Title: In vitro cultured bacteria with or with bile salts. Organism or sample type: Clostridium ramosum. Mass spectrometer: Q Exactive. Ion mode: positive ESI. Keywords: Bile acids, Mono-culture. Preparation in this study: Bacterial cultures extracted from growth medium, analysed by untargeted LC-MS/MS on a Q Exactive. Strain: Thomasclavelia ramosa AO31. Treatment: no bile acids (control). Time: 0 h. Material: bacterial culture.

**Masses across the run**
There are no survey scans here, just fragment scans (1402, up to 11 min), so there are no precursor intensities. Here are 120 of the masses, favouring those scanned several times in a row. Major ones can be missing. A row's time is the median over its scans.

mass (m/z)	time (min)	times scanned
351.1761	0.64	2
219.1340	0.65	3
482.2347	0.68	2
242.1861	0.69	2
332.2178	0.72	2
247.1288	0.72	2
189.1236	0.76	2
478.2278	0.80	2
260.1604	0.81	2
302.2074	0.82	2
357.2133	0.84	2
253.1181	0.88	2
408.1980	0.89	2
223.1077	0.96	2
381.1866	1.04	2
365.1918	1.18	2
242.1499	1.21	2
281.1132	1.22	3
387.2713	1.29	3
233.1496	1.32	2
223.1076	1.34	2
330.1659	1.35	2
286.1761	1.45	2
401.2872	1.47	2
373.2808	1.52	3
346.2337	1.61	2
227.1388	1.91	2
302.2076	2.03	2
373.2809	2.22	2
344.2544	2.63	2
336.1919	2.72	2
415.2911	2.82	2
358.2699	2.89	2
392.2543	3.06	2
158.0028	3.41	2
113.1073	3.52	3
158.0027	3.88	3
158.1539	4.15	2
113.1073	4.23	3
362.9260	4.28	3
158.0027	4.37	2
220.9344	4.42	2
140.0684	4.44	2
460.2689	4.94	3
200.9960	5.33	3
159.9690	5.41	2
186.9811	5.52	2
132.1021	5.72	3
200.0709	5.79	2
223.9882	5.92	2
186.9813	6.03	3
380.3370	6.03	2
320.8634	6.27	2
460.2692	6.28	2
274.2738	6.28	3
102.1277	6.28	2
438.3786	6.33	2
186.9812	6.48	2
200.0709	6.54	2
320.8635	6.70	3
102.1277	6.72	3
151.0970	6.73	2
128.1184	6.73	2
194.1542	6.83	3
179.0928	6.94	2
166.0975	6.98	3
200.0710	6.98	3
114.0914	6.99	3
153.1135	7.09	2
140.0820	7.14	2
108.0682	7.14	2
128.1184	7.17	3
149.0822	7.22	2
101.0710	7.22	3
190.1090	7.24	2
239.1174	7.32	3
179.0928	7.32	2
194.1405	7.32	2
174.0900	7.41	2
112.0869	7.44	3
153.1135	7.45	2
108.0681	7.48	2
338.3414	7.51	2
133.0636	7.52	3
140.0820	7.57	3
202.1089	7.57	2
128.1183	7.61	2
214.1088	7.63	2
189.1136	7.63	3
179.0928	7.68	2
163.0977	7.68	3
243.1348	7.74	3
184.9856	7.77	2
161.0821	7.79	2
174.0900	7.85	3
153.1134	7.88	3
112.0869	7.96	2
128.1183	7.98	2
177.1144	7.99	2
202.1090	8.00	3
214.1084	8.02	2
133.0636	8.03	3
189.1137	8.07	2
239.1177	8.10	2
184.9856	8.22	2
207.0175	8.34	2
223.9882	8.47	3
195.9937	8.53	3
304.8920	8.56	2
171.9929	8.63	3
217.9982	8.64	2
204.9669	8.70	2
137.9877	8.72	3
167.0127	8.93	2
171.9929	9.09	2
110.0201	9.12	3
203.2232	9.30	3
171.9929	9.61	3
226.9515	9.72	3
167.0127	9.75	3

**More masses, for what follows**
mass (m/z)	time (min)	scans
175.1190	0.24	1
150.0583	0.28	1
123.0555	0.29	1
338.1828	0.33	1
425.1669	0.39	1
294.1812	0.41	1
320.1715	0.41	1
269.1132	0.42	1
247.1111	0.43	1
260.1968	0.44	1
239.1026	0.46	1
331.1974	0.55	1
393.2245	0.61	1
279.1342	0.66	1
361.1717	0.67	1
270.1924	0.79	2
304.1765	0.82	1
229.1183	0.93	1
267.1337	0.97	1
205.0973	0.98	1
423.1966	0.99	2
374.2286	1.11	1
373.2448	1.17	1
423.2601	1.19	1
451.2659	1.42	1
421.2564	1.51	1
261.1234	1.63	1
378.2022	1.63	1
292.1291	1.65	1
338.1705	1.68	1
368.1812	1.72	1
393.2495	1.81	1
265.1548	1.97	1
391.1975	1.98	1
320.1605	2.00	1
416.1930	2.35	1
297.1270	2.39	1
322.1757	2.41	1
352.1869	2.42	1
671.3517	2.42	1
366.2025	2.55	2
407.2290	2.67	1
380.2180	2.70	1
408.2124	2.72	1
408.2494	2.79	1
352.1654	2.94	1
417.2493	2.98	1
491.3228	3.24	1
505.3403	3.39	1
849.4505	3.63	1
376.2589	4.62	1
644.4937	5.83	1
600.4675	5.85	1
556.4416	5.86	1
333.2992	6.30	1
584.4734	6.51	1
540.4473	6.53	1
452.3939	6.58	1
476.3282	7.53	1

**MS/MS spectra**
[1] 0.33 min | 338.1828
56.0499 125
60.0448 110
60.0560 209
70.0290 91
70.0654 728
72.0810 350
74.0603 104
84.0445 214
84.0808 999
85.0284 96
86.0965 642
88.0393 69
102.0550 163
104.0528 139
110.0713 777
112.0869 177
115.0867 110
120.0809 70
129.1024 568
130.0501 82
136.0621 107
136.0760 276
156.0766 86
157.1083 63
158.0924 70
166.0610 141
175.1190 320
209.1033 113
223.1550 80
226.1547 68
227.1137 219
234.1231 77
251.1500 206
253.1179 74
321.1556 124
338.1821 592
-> Tentatively Kyotorphin, N=C(N)NCCCC(NC(=O)C(N)Cc1ccc(O)cc1)C(=O)O or a related isomer (C15H23N5O4, [M+H]+). Estimated probability 0.50.
Ranked candidates for C15H23N5O4 [M+H]+:
34% Kyotorphin, N=C(N)NCCCC(NC(=O)C(N)Cc1ccc(O)cc1)C(=O)O
26% Arginyltyrosine, N=C(N)NCCCC(N)C(=O)NC(Cc1ccc(O)cc1)C(=O)O
40% something else
Peaks:
56.0499 C3H6N+
60.0448 C2H6NO+
70.0290 C3H4NO+
70.0654 C4H8N+
72.0810 C4H10N+
74.0603 C3H8NO+
84.0445 C4H6NO+
84.0808 C5H10N+
85.0284 C4H5O2+
86.0965 C5H12N+
88.0393 C3H6NO2+
102.0550 C4H8NO2+
110.0713 C5H8N3+
112.0869 C5H10N3+
115.0867 C5H11N2O+
120.0809 C8H10N+
129.1024 C6H13N2O+
130.0501 C5H8NO3+
136.0621 C5H6N5+
136.0760 C8H10NO+
156.0766 C6H10N3O2+
157.1083 C6H13N4O+
158.0924 C6H12N3O2+
166.0610 C7H8N3O2+
175.1190 C6H15N4O2+
209.1033 C9H13N4O2+
223.1550 C11H19N4O+
226.1547 C11H20N3O2+
227.1137 C9H15N4O3+
234.1231 C12H16N3O2+
251.1500 C12H19N4O2+ (C3H5NO2 lost)
253.1179 C12H17N2O4+ (C3H7N3 lost)
321.1556 C15H21N4O4+ (NH3 lost)
338.1821 C15H24N5O4+ precursor

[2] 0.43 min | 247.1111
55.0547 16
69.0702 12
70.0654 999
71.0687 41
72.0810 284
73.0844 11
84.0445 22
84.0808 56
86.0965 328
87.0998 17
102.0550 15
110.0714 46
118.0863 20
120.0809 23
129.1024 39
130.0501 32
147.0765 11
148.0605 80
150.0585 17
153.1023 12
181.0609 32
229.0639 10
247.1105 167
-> [M+H]+ of C10H18N2O3S; probably Prolyl-Methionine, CSCCC(NC(=O)C1CCCN1)C(=O)O or a near isomer. Estimated probability 0.74. Class: Carboxylic acids and derivatives.
Peaks:
70.0654 C4H8N+
72.0810 C4H10N+
84.0808 C5H10N+
86.0965 C5H12N+
247.1105 C10H19N2O3S+ precursor

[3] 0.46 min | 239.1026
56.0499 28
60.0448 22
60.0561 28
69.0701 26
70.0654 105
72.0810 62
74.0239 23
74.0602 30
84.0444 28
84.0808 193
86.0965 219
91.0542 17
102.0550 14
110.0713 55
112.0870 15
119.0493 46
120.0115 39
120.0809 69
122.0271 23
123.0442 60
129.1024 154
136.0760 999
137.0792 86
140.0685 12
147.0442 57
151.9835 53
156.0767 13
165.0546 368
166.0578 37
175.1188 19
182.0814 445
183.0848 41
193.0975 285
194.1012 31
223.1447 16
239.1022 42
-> Tentative: Gly-Tyr (C11H14N2O4, [M+H]+), c1(CC(NC(=O)CN)C(=O)O)ccc(O)cc1, or a close isomer.
Peaks:
70.0654 C4H8N+
72.0810 C4H10N+
84.0808 C5H10N+
86.0965 C5H12N+
91.0542 C7H7+
119.0493 C8H7O+
120.0809 C8H10N+
123.0442 C7H7O2+
136.0760 C8H10NO+
147.0442 C9H7O2+ (C2H8N2O2 lost)
165.0546 C9H9O3+ (C2H6N2O lost)
182.0814 C9H12NO3+ (C2H3NO lost)
193.0975 C10H13N2O2+ (CH2O2 lost)
239.1022 C11H15N2O4+ precursor

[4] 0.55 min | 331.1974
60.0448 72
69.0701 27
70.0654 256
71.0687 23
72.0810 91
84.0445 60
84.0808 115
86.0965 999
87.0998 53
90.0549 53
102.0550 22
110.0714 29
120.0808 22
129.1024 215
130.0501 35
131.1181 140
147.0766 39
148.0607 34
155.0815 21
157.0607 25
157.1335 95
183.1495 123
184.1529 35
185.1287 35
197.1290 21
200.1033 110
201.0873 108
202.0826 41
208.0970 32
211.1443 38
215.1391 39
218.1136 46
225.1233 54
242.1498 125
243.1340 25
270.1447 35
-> Tentatively Leu-Gln-Ala, CC(C)CC(N)C(=O)NC(CCC(N)=O)C(=O)NC(C)C(=O)O or a related isomer (C14H26N4O5, [M+H]+). Estimated probability 0.51.
Peaks:
60.0448 C2H6NO+
70.0654 C4H8N+
72.0810 C4H10N+
84.0445 C4H6NO+
84.0808 C5H10N+
86.0965 C5H12N+
90.0549 C3H8NO2+
129.1024 C6H13N2O+
131.1181 C6H15N2O+
157.1335 C8H17N2O+
183.1495 C10H19N2O+
200.1033 C8H14N3O3+
201.0873 C8H13N2O4+
202.0826 C7H12N3O4+
218.1136 C8H16N3O4+
225.1233 C11H17N2O3+
242.1498 C11H20N3O3+ (C3H7NO2 lost)

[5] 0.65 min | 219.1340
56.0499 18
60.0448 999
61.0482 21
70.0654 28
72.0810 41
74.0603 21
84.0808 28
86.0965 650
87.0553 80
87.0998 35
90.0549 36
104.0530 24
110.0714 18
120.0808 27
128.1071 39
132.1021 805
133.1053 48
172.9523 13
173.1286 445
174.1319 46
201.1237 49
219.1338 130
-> C9H18N2O4, seen as [M+H]+. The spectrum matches Serylleucine, CC(C)CC(NC(=O)C(N)CO)C(=O)O (MSI level 2). Could also be Ser-Ile (CCC(C)C(NC(=O)C(N)CO)C(=O)O).
Peaks:
60.0448 C2H6NO+
70.0654 C4H8N+
72.0810 C4H10N+
86.0965 C5H12N+
87.0553 C3H7N2O+
90.0549 C3H8NO2+
128.1071 C7H14NO+ (C2H5NO3 lost)
132.1021 C6H14NO2+ (C3H5NO2 lost)
173.1286 C8H17N2O2+ (CH2O2 lost)
201.1237 C9H17N2O3+ (H2O lost)
219.1338 C9H19N2O4+ precursor

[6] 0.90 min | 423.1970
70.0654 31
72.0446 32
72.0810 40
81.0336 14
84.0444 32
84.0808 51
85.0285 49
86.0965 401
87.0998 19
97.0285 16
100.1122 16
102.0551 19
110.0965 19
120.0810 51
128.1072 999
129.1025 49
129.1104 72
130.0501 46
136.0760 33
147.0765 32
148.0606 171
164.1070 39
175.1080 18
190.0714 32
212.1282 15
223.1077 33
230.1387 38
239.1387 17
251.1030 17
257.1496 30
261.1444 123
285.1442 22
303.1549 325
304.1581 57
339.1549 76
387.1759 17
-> Tentatively N-Fructosyl isoleucylglutamate, CCC(C)C(NCC1(O)OCC(O)C(O)C1O)C(=O)NC(CCC(=O)O)C(=O)O or a related isomer (C17H30N2O10, [M+H]+). Estimated probability 0.55.
Ranked candidates for C17H30N2O10 [M+H]+:
17% N-Fructosyl isoleucylglutamate, CCC(C)C(NCC1(O)OCC(O)C(O)C1O)C(=O)NC(CCC(=O)O)C(=O)O
83% something else
Peaks:
72.0810 C4H10N+
84.0808 C5H10N+
85.0285 C4H5O2+
86.0965 C5H12N+
120.0810 C8H10N+
128.1072 C7H14NO+
129.1025 C6H13N2O+
130.0501 C5H8NO3+
148.0606 C5H10NO4+
261.1444 C11H21N2O5+
303.1549 C13H23N2O6+
339.1549 C16H23N2O6+

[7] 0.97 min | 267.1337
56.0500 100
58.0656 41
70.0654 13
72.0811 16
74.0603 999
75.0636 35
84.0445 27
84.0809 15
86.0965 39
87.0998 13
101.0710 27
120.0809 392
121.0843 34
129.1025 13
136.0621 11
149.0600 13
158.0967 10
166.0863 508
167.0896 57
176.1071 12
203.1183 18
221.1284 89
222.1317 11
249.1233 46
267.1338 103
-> Neutral formula C13H18N2O4 ([M+H]+); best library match H-Thr-Phe-OH, SMILES CC(O)C(N)C(=O)NC(Cc1ccccc1)C(=O)O.
Peaks:
56.0500 C3H6N+
58.0656 C3H8N+
70.0654 C4H8N+
72.0811 C4H10N+
74.0603 C3H8NO+
84.0445 C4H6NO+
84.0809 C5H10N+
86.0965 C5H12N+
101.0710 C4H9N2O+
120.0809 C8H10N+ phenylalanine immonium
149.0600 C9H9O2+ (piece *C(Cc1ccccc1)C(=O)O)
158.0967 C11H12N+
166.0863 C9H12NO2+ (piece *NC(Cc1ccccc1)C(=O)O)
176.1071 C11H14NO+ (C2H5NO3 lost)
203.1183 C12H15N2O+ (CH2O2 + H2O lost)
221.1284 C12H17N2O2+ (CH2O2 lost)
249.1233 C13H17N2O3+ (H2O lost)
267.1338 C13H19N2O4+ precursor

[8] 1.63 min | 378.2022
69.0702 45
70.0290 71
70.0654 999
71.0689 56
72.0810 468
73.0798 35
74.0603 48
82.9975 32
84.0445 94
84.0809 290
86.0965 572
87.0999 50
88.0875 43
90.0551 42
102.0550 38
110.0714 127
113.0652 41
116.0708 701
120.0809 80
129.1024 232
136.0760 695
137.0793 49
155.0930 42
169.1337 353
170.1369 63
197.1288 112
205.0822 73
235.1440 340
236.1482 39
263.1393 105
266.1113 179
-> Tentatively Val-Tyr-Pro, CC(C)C(N)C(=O)NC(Cc1ccc(O)cc1)C(=O)N1CCCC1C(=O)O or a related isomer (C19H27N3O5, [M+H]+). Estimated probability 0.52. Class: Carboxylic acids and derivatives.
Ranked candidates for C19H27N3O5 [M+H]+:
25% Val-Tyr-Pro, CC(C)C(N)C(=O)NC(Cc1ccc(O)cc1)C(=O)N1CCCC1C(=O)O
21% Tyr-Val-Pro, CC(C)C(NC(=O)C(N)Cc1ccc(O)cc1)C(=O)N1CCCC1C(=O)O
54% something else
Peaks:
69.0702 C5H9+
70.0290 C3H4NO+
70.0654 C4H8N+
72.0810 C4H10N+
74.0603 C3H8NO+
84.0445 C4H6NO+
84.0809 C5H10N+
86.0965 C5H12N+
88.0875 C3H10N3+
90.0551 C3H8NO2+
110.0714 C5H8N3+
116.0708 C5H10NO2+
120.0809 C8H10N+
129.1024 C6H13N2O+
136.0760 C8H10NO+
169.1337 C9H17N2O+
197.1288 C10H17N2O2+
205.0822 C7H13N2O5+
235.1440 C13H19N2O2+
263.1393 C14H19N2O3+

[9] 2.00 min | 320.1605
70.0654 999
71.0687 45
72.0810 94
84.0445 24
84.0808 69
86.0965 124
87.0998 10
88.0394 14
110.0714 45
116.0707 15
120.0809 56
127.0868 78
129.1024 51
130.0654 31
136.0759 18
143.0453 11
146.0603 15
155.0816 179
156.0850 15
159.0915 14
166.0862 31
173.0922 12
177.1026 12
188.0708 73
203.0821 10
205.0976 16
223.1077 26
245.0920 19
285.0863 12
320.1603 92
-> Tentatively Pro-Gly-Phe, O=C(CNC(=O)C1CCCN1)NC(Cc1ccccc1)C(=O)O or a related isomer (C16H21N3O4, [M+H]+). Estimated probability 0.66.
Peaks:
70.0654 C4H8N+
72.0810 C4H10N+
84.0808 C5H10N+
86.0965 C5H12N+
110.0714 C5H8N3+
120.0809 C8H10N+
127.0868 C6H11N2O+
129.1024 C6H13N2O+
155.0816 C7H11N2O2+
188.0708 C11H10NO2+
320.1603 C16H22N3O4+ precursor

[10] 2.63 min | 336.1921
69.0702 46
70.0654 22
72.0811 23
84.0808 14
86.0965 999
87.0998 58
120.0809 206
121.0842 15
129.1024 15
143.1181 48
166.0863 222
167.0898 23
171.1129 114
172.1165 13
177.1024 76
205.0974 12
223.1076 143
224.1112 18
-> Tentatively Ile-Gly-Phe, CCC(C)C(N)C(=O)NCC(=O)NC(Cc1ccccc1)C(=O)O or a related isomer (C17H25N3O4, [M+H]+). Estimated probability 0.61. Class: Polypeptides.
Peaks:
69.0702 C5H9+
86.0965 C5H12N+
120.0809 C8H10N+
143.1181 C7H15N2O+
166.0863 C9H12NO2+
171.1129 C8H15N2O2+
177.1024 C10H13N2O+
223.1076 C11H15N2O3+

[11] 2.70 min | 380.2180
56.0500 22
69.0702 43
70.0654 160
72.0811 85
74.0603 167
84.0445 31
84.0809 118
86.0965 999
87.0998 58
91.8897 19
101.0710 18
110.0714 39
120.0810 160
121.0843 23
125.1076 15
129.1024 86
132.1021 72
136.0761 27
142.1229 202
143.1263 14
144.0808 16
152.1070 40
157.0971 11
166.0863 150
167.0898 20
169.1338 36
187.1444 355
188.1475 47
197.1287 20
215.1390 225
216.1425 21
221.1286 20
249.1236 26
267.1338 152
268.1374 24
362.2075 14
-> Tentatively Ile-Thr-Phe, CCC(C)C(N)C(=O)NC(C(=O)NC(Cc1ccccc1)C(=O)O)C(C)O or a related isomer (C19H29N3O5, [M+H]+). Estimated probability 0.56. Class: Polypeptides.
Peaks:
69.0702 C5H9+
70.0654 C4H8N+
72.0811 C4H10N+
74.0603 C3H8NO+
84.0809 C5H10N+
86.0965 C5H12N+
120.0810 C8H10N+
129.1024 C6H13N2O+
132.1021 C6H14NO2+
142.1229 C8H16NO+
166.0863 C9H12NO2+
187.1444 C9H19N2O2+
215.1390 C10H19N2O3+
267.1338 C13H19N2O4+

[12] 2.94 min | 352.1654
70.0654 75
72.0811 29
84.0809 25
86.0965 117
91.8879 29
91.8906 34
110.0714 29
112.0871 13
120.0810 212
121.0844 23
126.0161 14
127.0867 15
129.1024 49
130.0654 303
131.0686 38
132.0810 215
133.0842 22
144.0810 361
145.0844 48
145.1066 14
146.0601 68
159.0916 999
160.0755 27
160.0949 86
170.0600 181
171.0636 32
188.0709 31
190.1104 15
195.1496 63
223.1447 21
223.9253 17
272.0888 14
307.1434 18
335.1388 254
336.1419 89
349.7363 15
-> Level 3: C20H21N3O3 | [M+H]+ | Trp-Phe or isomer | NC(Cc1c[nH]c2ccccc12)C(=O)NC(Cc1ccccc1)C(=O)O.
Peaks:
120.0810 C8H10N+
130.0654 C9H8N+
132.0810 C9H10N+
144.0810 C10H10N+
146.0601 C9H8NO+
159.0916 C10H11N2+
160.0755 C10H10NO+
170.0600 C11H8NO+
188.0709 C11H10NO2+
307.1434 C19H19N2O2+ (CH3NO lost)
335.1388 C20H19N2O3+ (NH3 lost)

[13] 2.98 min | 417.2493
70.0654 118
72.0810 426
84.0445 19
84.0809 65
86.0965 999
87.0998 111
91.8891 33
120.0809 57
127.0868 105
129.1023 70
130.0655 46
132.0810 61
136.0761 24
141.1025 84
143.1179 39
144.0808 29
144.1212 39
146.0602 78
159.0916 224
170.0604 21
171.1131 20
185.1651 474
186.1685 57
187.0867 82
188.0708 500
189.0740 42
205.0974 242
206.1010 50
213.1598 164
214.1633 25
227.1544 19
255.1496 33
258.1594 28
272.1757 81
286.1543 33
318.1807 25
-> Tentatively CC(C)CC(NC(=O)C(N)C(C)C)C(=O)NC(Cc1c[nH]c2ccccc12)C(=O)O or a related isomer (C22H32N4O4, [M+H]+). Estimated probability 0.52. Class: Polypeptides.
Ranked candidates for C22H32N4O4 [M+H]+:
14% CC(C)CC(NC(=O)C(N)C(C)C)C(=O)NC(Cc1c[nH]c2ccccc12)C(=O)O
5% CCC(C)C(NC(=O)C(N)C(C)C)C(=O)NC(Cc1c[nH]c2ccccc12)C(=O)O
81% something else
Peaks:
70.0654 C4H8N+
72.0810 C4H10N+
84.0809 C5H10N+
86.0965 C5H12N+
120.0809 C8H10N+
127.0868 C6H11N2O+
129.1023 C6H13N2O+
130.0655 C9H8N+
132.0810 C9H10N+
141.1025 C7H13N2O+
146.0602 C9H8NO+
159.0916 C10H11N2+
185.1651 C10H21N2O+
187.0867 C11H11N2O+
188.0708 C11H10NO2+
205.0974 C11H13N2O2+
213.1598 C11H21N2O2+
272.1757 C16H22N3O+

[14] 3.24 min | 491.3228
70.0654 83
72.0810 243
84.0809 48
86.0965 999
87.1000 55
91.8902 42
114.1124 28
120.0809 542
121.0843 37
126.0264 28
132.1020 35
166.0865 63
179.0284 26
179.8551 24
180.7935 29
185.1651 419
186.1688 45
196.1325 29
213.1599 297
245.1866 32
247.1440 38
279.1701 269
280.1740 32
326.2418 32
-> Tentatively CC(C)CC(N)C(=O)NC(CC(C)C)C(=O)NC(C(=O)NC(Cc1ccccc1)C(=O)O)C(C)C or a related isomer (C26H42N4O5, [M+H]+). Estimated probability 0.53. Class: Polypeptides.
Peaks:
70.0654 C4H8N+
72.0810 C4H10N+
84.0809 C5H10N+
86.0965 C5H12N+
120.0809 C8H10N+
166.0865 C9H12NO2+
185.1651 C10H21N2O+
213.1599 C11H21N2O2+
279.1701 C15H23N2O3+

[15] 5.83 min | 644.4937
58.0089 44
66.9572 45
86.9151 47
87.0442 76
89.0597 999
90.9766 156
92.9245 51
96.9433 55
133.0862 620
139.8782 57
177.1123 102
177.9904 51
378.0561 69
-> Tentatively CCCCCCCCCCCCOCCOCCOCCOCCOCCOCCOCCOCCOCCOCCO or a related isomer (C32H66O11, [M+NH4]+). Estimated probability 0.64. Class: Organooxygen compounds.
Peaks:
87.0442 C4H7O2+
89.0597 C4H9O2+
133.0862 C6H13O3+
177.1123 C8H17O4+

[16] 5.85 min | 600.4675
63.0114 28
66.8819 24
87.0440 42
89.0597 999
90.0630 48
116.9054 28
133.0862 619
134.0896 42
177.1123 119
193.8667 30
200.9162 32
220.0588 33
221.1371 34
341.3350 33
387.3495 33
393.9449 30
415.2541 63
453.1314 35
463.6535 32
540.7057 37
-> [M+NH4]+ of C30H62O10; probably Polidocanol, CCCCCCCCCCCCOCCOCCOCCOCCOCCOCCOCCOCCOCCO or a near isomer. Estimated probability 0.84.
Peaks:
87.0440 C4H7O2+
89.0597 C4H9O2+
133.0862 C6H13O3+
177.1123 C8H17O4+
415.2541 C18H39O10+

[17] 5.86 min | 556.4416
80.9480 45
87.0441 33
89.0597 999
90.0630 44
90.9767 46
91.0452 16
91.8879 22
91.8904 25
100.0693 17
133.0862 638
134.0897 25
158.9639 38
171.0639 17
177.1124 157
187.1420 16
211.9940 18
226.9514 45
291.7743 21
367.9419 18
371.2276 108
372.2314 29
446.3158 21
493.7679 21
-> [M+NH4]+ of C28H58O9; probably Octaethylene glycol monododecyl ether, CCCCCCCCCCCCOCCOCCOCCOCCOCCOCCOCCOCCO or a near isomer. Estimated probability 0.73. Class: Organooxygen compounds.
Peaks:
89.0597 C4H9O2+
133.0862 C6H13O3+
177.1124 C8H17O4+
371.2276 C16H35O9+

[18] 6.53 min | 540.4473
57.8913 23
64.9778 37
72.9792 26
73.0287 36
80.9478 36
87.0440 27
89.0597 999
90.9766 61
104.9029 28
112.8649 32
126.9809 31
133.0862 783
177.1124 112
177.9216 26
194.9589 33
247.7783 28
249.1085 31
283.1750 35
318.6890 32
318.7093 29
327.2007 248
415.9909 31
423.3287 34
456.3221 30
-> Tentatively CCCCCCCCCCCCCCOCCOCCOCCOCCOCCOCCOCCO or a related isomer (C28H58O8, [M+NH4]+). Estimated probability 0.58. Class: Organooxygen compounds.
Peaks:
327.2007 C14H31O8+

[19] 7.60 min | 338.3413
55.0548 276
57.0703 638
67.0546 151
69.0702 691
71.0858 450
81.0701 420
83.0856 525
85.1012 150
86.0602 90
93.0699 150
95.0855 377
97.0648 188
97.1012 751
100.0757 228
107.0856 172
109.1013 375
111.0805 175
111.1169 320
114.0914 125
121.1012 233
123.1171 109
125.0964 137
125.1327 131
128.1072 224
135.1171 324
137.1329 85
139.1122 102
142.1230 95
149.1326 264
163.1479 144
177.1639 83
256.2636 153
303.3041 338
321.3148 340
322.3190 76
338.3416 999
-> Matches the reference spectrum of FA 22:1 amide: C22H43NO, ion [M+H]+. Class: fatty acid amide.
Peaks:
55.0548 C4H7+
57.0703 C4H9+
67.0546 C5H7+
69.0702 C5H9+
71.0858 C5H11+
81.0701 C6H9+
83.0856 C6H11+
85.1012 C6H13+
86.0602 C4H8NO+
93.0699 C7H9+
95.0855 C7H11+
97.0648 C6H9O+
97.1012 C7H13+
100.0757 C5H10NO+
107.0856 C8H11+
109.1013 C8H13+
111.0805 C7H11O+
111.1169 C8H15+
114.0914 C6H12NO+
121.1012 C9H13+
123.1171 C9H15+
125.0964 C8H13O+
125.1327 C9H17+
128.1072 C7H14NO+
135.1171 C10H15+
137.1329 C10H17+
139.1122 C9H15O+
142.1230 C8H16NO+
149.1326 C11H17+
163.1479 C12H19+
177.1639 C13H21+
303.3041 C22H39+ (H2O + NH3 lost)
321.3148 C22H41O+ (NH3 lost)
338.3416 C22H44NO+ precursor

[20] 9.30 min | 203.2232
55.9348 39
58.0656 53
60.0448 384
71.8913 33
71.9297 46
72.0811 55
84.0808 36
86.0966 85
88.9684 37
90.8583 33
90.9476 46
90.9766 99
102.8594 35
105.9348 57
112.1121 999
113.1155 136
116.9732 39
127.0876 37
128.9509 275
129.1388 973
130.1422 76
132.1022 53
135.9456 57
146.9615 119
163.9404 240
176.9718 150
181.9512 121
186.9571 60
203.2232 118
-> [M+H]+ of C10H26N4, probably Spermine, NCCCNCCCCNCCCN. Much of the strong signal is not assigned to this ion.

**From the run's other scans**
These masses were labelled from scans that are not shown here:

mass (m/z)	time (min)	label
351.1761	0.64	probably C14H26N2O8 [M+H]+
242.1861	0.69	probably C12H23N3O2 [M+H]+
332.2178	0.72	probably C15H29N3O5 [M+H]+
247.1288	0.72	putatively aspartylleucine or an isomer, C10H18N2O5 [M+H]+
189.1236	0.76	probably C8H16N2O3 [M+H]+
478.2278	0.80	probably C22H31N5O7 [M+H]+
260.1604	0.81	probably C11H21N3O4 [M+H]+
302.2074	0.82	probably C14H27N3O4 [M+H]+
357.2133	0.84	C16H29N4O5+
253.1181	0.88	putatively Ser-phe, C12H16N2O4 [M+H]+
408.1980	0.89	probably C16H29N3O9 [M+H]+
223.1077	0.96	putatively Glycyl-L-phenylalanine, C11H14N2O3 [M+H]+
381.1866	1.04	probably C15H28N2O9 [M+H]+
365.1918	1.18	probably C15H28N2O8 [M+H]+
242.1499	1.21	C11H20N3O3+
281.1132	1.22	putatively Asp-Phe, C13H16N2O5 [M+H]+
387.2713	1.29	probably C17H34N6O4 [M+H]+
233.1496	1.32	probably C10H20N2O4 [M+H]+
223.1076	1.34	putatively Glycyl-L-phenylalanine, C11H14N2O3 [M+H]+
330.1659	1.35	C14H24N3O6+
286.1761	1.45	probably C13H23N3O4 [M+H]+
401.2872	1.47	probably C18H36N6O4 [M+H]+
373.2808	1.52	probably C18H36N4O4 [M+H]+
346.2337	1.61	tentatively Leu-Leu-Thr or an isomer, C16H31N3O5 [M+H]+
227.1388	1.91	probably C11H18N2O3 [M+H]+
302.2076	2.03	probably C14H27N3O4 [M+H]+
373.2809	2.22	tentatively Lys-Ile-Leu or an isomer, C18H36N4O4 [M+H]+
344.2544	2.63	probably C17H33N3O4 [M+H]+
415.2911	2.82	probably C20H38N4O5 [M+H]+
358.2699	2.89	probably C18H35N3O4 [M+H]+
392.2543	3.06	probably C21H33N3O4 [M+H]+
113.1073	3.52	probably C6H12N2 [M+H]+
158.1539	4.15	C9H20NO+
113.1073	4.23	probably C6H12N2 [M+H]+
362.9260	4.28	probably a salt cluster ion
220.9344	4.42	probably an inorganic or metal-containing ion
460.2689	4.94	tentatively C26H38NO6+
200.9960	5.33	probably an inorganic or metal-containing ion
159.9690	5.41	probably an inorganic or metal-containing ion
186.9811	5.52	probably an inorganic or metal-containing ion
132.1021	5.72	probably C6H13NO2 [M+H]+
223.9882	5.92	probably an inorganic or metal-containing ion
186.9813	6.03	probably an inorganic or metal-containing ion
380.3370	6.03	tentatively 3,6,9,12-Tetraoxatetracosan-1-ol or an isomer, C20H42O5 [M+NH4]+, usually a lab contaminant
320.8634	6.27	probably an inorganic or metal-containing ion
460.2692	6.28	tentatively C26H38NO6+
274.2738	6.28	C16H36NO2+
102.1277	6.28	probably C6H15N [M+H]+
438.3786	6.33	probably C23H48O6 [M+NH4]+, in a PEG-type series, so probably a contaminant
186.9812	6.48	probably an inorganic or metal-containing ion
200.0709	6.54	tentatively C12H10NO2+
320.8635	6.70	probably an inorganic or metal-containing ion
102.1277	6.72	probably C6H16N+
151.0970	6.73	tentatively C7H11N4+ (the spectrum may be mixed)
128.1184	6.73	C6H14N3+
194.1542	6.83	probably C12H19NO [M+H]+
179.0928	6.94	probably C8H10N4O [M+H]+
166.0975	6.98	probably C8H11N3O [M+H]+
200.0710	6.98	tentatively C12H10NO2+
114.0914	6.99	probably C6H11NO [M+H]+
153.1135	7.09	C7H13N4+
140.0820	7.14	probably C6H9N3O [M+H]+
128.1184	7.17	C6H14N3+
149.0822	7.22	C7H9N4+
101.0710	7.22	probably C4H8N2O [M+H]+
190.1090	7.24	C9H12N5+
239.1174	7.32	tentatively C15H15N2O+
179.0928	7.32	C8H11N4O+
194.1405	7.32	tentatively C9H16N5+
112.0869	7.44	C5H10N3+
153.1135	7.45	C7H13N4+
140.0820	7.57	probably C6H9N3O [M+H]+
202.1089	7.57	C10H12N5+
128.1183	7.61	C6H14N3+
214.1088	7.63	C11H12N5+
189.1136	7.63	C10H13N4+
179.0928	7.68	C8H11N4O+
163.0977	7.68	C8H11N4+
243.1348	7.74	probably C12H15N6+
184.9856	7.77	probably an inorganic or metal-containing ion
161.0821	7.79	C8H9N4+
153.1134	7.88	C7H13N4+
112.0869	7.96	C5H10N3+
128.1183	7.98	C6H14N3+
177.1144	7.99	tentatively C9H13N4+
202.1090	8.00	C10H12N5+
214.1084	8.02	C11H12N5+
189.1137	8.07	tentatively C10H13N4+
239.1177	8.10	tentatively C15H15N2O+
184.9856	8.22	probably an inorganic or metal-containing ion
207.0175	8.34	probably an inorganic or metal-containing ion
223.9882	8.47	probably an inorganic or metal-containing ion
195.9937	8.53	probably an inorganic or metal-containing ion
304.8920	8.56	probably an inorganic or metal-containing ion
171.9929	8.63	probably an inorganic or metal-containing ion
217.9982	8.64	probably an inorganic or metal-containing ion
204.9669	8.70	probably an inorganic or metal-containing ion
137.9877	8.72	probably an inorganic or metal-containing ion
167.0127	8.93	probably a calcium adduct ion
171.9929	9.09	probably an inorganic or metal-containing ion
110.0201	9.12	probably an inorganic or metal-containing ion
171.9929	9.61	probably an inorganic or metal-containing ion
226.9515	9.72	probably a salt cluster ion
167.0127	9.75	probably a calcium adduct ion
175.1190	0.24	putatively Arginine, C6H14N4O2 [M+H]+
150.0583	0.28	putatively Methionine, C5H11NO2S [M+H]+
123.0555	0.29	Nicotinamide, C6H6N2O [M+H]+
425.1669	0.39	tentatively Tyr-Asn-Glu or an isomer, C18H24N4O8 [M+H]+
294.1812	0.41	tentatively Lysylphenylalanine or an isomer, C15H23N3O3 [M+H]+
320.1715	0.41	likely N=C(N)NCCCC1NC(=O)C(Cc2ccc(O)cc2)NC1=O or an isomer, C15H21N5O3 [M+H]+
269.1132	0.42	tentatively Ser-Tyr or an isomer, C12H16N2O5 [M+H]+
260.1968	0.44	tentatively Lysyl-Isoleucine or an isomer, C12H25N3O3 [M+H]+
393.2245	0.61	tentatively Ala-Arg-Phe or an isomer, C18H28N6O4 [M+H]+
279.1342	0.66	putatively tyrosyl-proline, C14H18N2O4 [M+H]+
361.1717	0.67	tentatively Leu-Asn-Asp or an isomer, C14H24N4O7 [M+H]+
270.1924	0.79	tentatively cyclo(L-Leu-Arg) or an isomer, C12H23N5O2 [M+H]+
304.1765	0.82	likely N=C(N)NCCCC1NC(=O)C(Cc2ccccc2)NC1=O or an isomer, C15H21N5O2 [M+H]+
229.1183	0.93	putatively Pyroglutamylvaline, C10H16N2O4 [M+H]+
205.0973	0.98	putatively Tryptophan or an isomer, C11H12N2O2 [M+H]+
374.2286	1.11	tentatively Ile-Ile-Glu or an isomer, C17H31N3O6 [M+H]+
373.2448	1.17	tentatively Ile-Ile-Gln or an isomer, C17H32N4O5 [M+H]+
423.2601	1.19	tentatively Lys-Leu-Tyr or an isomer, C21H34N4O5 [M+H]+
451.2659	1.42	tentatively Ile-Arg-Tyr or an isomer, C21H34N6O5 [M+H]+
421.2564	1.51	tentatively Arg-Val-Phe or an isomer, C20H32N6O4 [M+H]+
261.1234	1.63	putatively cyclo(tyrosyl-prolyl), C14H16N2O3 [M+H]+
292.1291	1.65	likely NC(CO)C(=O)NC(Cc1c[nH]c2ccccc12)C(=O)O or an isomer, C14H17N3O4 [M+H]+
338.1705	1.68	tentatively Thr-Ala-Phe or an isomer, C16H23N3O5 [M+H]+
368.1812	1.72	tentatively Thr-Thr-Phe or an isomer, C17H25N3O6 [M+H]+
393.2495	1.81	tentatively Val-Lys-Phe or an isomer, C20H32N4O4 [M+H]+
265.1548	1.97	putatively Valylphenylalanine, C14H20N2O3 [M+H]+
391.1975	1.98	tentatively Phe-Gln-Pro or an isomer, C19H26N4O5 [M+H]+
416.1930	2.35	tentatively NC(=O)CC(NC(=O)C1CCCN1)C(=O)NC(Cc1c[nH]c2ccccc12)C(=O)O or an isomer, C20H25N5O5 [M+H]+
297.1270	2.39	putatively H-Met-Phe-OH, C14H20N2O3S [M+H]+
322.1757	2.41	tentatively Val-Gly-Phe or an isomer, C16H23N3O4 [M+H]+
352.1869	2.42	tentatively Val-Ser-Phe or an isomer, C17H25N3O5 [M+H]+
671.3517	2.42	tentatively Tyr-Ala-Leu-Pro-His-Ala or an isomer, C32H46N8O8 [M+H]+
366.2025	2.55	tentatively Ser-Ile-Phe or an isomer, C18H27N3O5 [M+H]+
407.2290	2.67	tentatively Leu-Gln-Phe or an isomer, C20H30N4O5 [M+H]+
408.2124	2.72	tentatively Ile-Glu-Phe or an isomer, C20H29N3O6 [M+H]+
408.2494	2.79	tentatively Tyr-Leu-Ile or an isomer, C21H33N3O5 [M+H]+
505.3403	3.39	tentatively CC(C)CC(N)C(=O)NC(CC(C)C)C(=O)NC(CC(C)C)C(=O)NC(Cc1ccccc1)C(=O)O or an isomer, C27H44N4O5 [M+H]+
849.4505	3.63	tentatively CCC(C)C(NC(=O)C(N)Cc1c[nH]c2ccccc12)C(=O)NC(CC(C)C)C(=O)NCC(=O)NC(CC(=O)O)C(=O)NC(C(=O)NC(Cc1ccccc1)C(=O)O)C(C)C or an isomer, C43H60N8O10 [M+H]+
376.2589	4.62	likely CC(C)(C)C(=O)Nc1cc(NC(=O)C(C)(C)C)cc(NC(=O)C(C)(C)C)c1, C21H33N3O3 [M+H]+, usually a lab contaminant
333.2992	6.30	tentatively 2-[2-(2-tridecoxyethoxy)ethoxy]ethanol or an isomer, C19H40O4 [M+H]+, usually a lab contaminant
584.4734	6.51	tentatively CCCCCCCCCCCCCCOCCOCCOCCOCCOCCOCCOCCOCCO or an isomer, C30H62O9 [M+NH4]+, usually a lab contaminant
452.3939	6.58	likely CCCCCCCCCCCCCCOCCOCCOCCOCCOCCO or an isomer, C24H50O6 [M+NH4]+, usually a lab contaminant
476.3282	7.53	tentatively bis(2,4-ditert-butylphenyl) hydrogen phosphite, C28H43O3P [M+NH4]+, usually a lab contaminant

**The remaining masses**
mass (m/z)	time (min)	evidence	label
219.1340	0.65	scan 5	putatively Serylleucine or an isomer, C9H18N2O4 [M+H]+
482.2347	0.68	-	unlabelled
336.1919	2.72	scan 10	tentatively Ile-Gly-Phe or an isomer, C17H25N3O4 [M+H]+
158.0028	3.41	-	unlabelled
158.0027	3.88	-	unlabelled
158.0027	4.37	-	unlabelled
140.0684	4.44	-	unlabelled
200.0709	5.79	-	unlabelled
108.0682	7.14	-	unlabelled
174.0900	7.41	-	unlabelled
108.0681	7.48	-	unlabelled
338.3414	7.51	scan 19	putatively FA 22:1 amide, C22H43NO [M+H]+, usually a lab contaminant
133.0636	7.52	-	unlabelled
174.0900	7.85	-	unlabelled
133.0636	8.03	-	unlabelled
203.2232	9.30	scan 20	likely Spermine, C10H26N4 [M+H]+ (the spectrum may be mixed)
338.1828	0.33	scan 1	tentatively Kyotorphin or an isomer, C15H23N5O4 [M+H]+
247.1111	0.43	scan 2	likely Prolyl-Methionine or an isomer, C10H18N2O3S [M+H]+
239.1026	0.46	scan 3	tentatively Gly-Tyr or an isomer, C11H14N2O4 [M+H]+
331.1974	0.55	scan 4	tentatively Leu-Gln-Ala or an isomer, C14H26N4O5 [M+H]+
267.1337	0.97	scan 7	putatively H-Thr-Phe-OH, C13H18N2O4 [M+H]+
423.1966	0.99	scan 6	tentatively N-Fructosyl isoleucylglutamate or an isomer, C17H30N2O10 [M+H]+
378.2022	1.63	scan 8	tentatively Val-Tyr-Pro or an isomer, C19H27N3O5 [M+H]+
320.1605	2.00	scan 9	tentatively Pro-Gly-Phe or an isomer, C16H21N3O4 [M+H]+
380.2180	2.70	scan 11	tentatively Ile-Thr-Phe or an isomer, C19H29N3O5 [M+H]+
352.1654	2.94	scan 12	tentatively Trp-Phe or an isomer, C20H21N3O3 [M+H]+
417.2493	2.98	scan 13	tentatively CC(C)CC(NC(=O)C(N)C(C)C)C(=O)NC(Cc1c[nH]c2ccccc12)C(=O)O or an isomer, C22H32N4O4 [M+H]+
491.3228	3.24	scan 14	tentatively CC(C)CC(N)C(=O)NC(CC(C)C)C(=O)NC(C(=O)NC(Cc1ccccc1)C(=O)O)C(C)C or an isomer, C26H42N4O5 [M+H]+
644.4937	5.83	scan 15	tentatively CCCCCCCCCCCCOCCOCCOCCOCCOCCOCCOCCOCCOCCOCCO or an isomer, C32H66O11 [M+NH4]+, usually a lab contaminant
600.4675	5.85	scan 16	likely Polidocanol or an isomer, C30H62O10 [M+NH4]+, usually a lab contaminant
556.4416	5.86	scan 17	likely Octaethylene glycol monododecyl ether or an isomer, C28H58O9 [M+NH4]+, usually a lab contaminant
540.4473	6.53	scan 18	tentatively CCCCCCCCCCCCCCOCCOCCOCCOCCOCCOCCOCCO or an isomer, C28H58O8 [M+NH4]+, usually a lab contaminant

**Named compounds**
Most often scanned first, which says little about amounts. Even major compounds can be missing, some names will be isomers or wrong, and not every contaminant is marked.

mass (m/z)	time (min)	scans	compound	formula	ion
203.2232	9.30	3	likely Spermine (the spectrum may be mixed)	C10H26N4	[M+H]+
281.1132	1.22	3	putatively Asp-Phe	C13H16N2O5	[M+H]+
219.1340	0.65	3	putatively Serylleucine or an isomer	C9H18N2O4	[M+H]+
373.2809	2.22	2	tentatively Lys-Ile-Leu or an isomer	C18H36N4O4	[M+H]+
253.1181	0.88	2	putatively Ser-phe	C12H16N2O4	[M+H]+
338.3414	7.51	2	putatively FA 22:1 amide, usually a lab contaminant	C22H43NO	[M+H]+
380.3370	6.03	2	tentatively 3,6,9,12-Tetraoxatetracosan-1-ol or an isomer, usually a lab contaminant	C20H42O5	[M+NH4]+
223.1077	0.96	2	putatively Glycyl-L-phenylalanine	C11H14N2O3	[M+H]+
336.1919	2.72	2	tentatively Ile-Gly-Phe or an isomer	C17H25N3O4	[M+H]+
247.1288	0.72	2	putatively aspartylleucine or an isomer	C10H18N2O5	[M+H]+
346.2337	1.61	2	tentatively Leu-Leu-Thr or an isomer	C16H31N3O5	[M+H]+
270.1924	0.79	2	tentatively cyclo(L-Leu-Arg) or an isomer	C12H23N5O2	[M+H]+
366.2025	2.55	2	tentatively Ser-Ile-Phe or an isomer	C18H27N3O5	[M+H]+
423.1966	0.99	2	tentatively N-Fructosyl isoleucylglutamate or an isomer	C17H30N2O10	[M+H]+
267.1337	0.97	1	putatively H-Thr-Phe-OH	C13H18N2O4	[M+H]+
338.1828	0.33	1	tentatively Kyotorphin or an isomer	C15H23N5O4	[M+H]+
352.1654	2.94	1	tentatively Trp-Phe or an isomer	C20H21N3O3	[M+H]+
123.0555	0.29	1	Nicotinamide	C6H6N2O	[M+H]+
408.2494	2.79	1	tentatively Tyr-Leu-Ile or an isomer	C21H33N3O5	[M+H]+
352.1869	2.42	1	tentatively Val-Ser-Phe or an isomer	C17H25N3O5	[M+H]+
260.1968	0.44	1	tentatively Lysyl-Isoleucine or an isomer	C12H25N3O3	[M+H]+
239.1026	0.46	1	tentatively Gly-Tyr or an isomer	C11H14N2O4	[M+H]+
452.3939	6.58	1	likely CCCCCCCCCCCCCCOCCOCCOCCOCCOCCO or an isomer, usually a lab contaminant	C24H50O6	[M+NH4]+
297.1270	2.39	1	putatively H-Met-Phe-OH	C14H20N2O3S	[M+H]+
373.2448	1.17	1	tentatively Ile-Ile-Gln or an isomer	C17H32N4O5	[M+H]+
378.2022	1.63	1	tentatively Val-Tyr-Pro or an isomer	C19H27N3O5	[M+H]+
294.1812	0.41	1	tentatively Lysylphenylalanine or an isomer	C15H23N3O3	[M+H]+
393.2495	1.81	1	tentatively Val-Lys-Phe or an isomer	C20H32N4O4	[M+H]+
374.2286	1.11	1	tentatively Ile-Ile-Glu or an isomer	C17H31N3O6	[M+H]+
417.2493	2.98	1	tentatively CC(C)CC(NC(=O)C(N)C(C)C)C(=O)NC(Cc1c[nH]c2ccccc12)C(=O)O or an isomer	C22H32N4O4	[M+H]+
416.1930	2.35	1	tentatively NC(=O)CC(NC(=O)C1CCCN1)C(=O)NC(Cc1c[nH]c2ccccc12)C(=O)O or an isomer	C20H25N5O5	[M+H]+
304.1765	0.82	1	likely N=C(N)NCCCC1NC(=O)C(Cc2ccccc2)NC1=O or an isomer	C15H21N5O2	[M+H]+
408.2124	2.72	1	tentatively Ile-Glu-Phe or an isomer	C20H29N3O6	[M+H]+
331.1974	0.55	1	tentatively Leu-Gln-Ala or an isomer	C14H26N4O5	[M+H]+
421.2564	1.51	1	tentatively Arg-Val-Phe or an isomer	C20H32N6O4	[M+H]+
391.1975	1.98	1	tentatively Phe-Gln-Pro or an isomer	C19H26N4O5	[M+H]+
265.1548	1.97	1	putatively Valylphenylalanine	C14H20N2O3	[M+H]+
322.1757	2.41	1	tentatively Val-Gly-Phe or an isomer	C16H23N3O4	[M+H]+
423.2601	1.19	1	tentatively Lys-Leu-Tyr or an isomer	C21H34N4O5	[M+H]+
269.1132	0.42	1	tentatively Ser-Tyr or an isomer	C12H16N2O5	[M+H]+
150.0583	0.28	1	putatively Methionine	C5H11NO2S	[M+H]+
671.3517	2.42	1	tentatively Tyr-Ala-Leu-Pro-His-Ala or an isomer	C32H46N8O8	[M+H]+
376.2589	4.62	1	likely CC(C)(C)C(=O)Nc1cc(NC(=O)C(C)(C)C)cc(NC(=O)C(C)(C)C)c1, usually a lab contaminant	C21H33N3O3	[M+H]+
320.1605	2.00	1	tentatively Pro-Gly-Phe or an isomer	C16H21N3O4	[M+H]+
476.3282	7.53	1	tentatively bis(2,4-ditert-butylphenyl) hydrogen phosphite, usually a lab contaminant	C28H43O3P	[M+NH4]+
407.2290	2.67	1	tentatively Leu-Gln-Phe or an isomer	C20H30N4O5	[M+H]+
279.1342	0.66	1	putatively tyrosyl-proline	C14H18N2O4	[M+H]+
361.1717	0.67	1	tentatively Leu-Asn-Asp or an isomer	C14H24N4O7	[M+H]+
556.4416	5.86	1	likely Octaethylene glycol monododecyl ether or an isomer, usually a lab contaminant	C28H58O9	[M+NH4]+
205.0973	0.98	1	putatively Tryptophan or an isomer	C11H12N2O2	[M+H]+
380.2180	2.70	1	tentatively Ile-Thr-Phe or an isomer	C19H29N3O5	[M+H]+
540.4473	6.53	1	tentatively CCCCCCCCCCCCCCOCCOCCOCCOCCOCCOCCOCCO or an isomer, usually a lab contaminant	C28H58O8	[M+NH4]+
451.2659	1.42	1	tentatively Ile-Arg-Tyr or an isomer	C21H34N6O5	[M+H]+
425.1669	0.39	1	tentatively Tyr-Asn-Glu or an isomer	C18H24N4O8	[M+H]+
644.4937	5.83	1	tentatively CCCCCCCCCCCCOCCOCCOCCOCCOCCOCCOCCOCCOCCOCCO or an isomer, usually a lab contaminant	C32H66O11	[M+NH4]+
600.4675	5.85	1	likely Polidocanol or an isomer, usually a lab contaminant	C30H62O10	[M+NH4]+
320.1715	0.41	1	likely N=C(N)NCCCC1NC(=O)C(Cc2ccc(O)cc2)NC1=O or an isomer	C15H21N5O3	[M+H]+
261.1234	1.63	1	putatively cyclo(tyrosyl-prolyl)	C14H16N2O3	[M+H]+
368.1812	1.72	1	tentatively Thr-Thr-Phe or an isomer	C17H25N3O6	[M+H]+
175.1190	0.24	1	putatively Arginine	C6H14N4O2	[M+H]+
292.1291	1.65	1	likely NC(CO)C(=O)NC(Cc1c[nH]c2ccccc12)C(=O)O or an isomer	C14H17N3O4	[M+H]+
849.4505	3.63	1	tentatively CCC(C)C(NC(=O)C(N)Cc1c[nH]c2ccccc12)C(=O)NC(CC(C)C)C(=O)NCC(=O)NC(CC(=O)O)C(=O)NC(C(=O)NC(Cc1ccccc1)C(=O)O)C(C)C or an isomer	C43H60N8O10	[M+H]+
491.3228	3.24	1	tentatively CC(C)CC(N)C(=O)NC(CC(C)C)C(=O)NC(C(=O)NC(Cc1ccccc1)C(=O)O)C(C)C or an isomer	C26H42N4O5	[M+H]+
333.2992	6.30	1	tentatively 2-[2-(2-tridecoxyethoxy)ethoxy]ethanol or an isomer, usually a lab contaminant	C19H40O4	[M+H]+
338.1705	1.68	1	tentatively Thr-Ala-Phe or an isomer	C16H23N3O5	[M+H]+
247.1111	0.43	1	likely Prolyl-Methionine or an isomer	C10H18N2O3S	[M+H]+
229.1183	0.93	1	putatively Pyroglutamylvaline	C10H16N2O4	[M+H]+
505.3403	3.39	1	tentatively CC(C)CC(N)C(=O)NC(CC(C)C)C(=O)NC(CC(C)C)C(=O)NC(Cc1ccccc1)C(=O)O or an isomer	C27H44N4O5	[M+H]+
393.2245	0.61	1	tentatively Ala-Arg-Phe or an isomer	C18H28N6O4	[M+H]+
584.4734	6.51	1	tentatively CCCCCCCCCCCCCCOCCOCCOCCOCCOCCOCCOCCOCCO or an isomer, usually a lab contaminant	C30H62O9	[M+NH4]+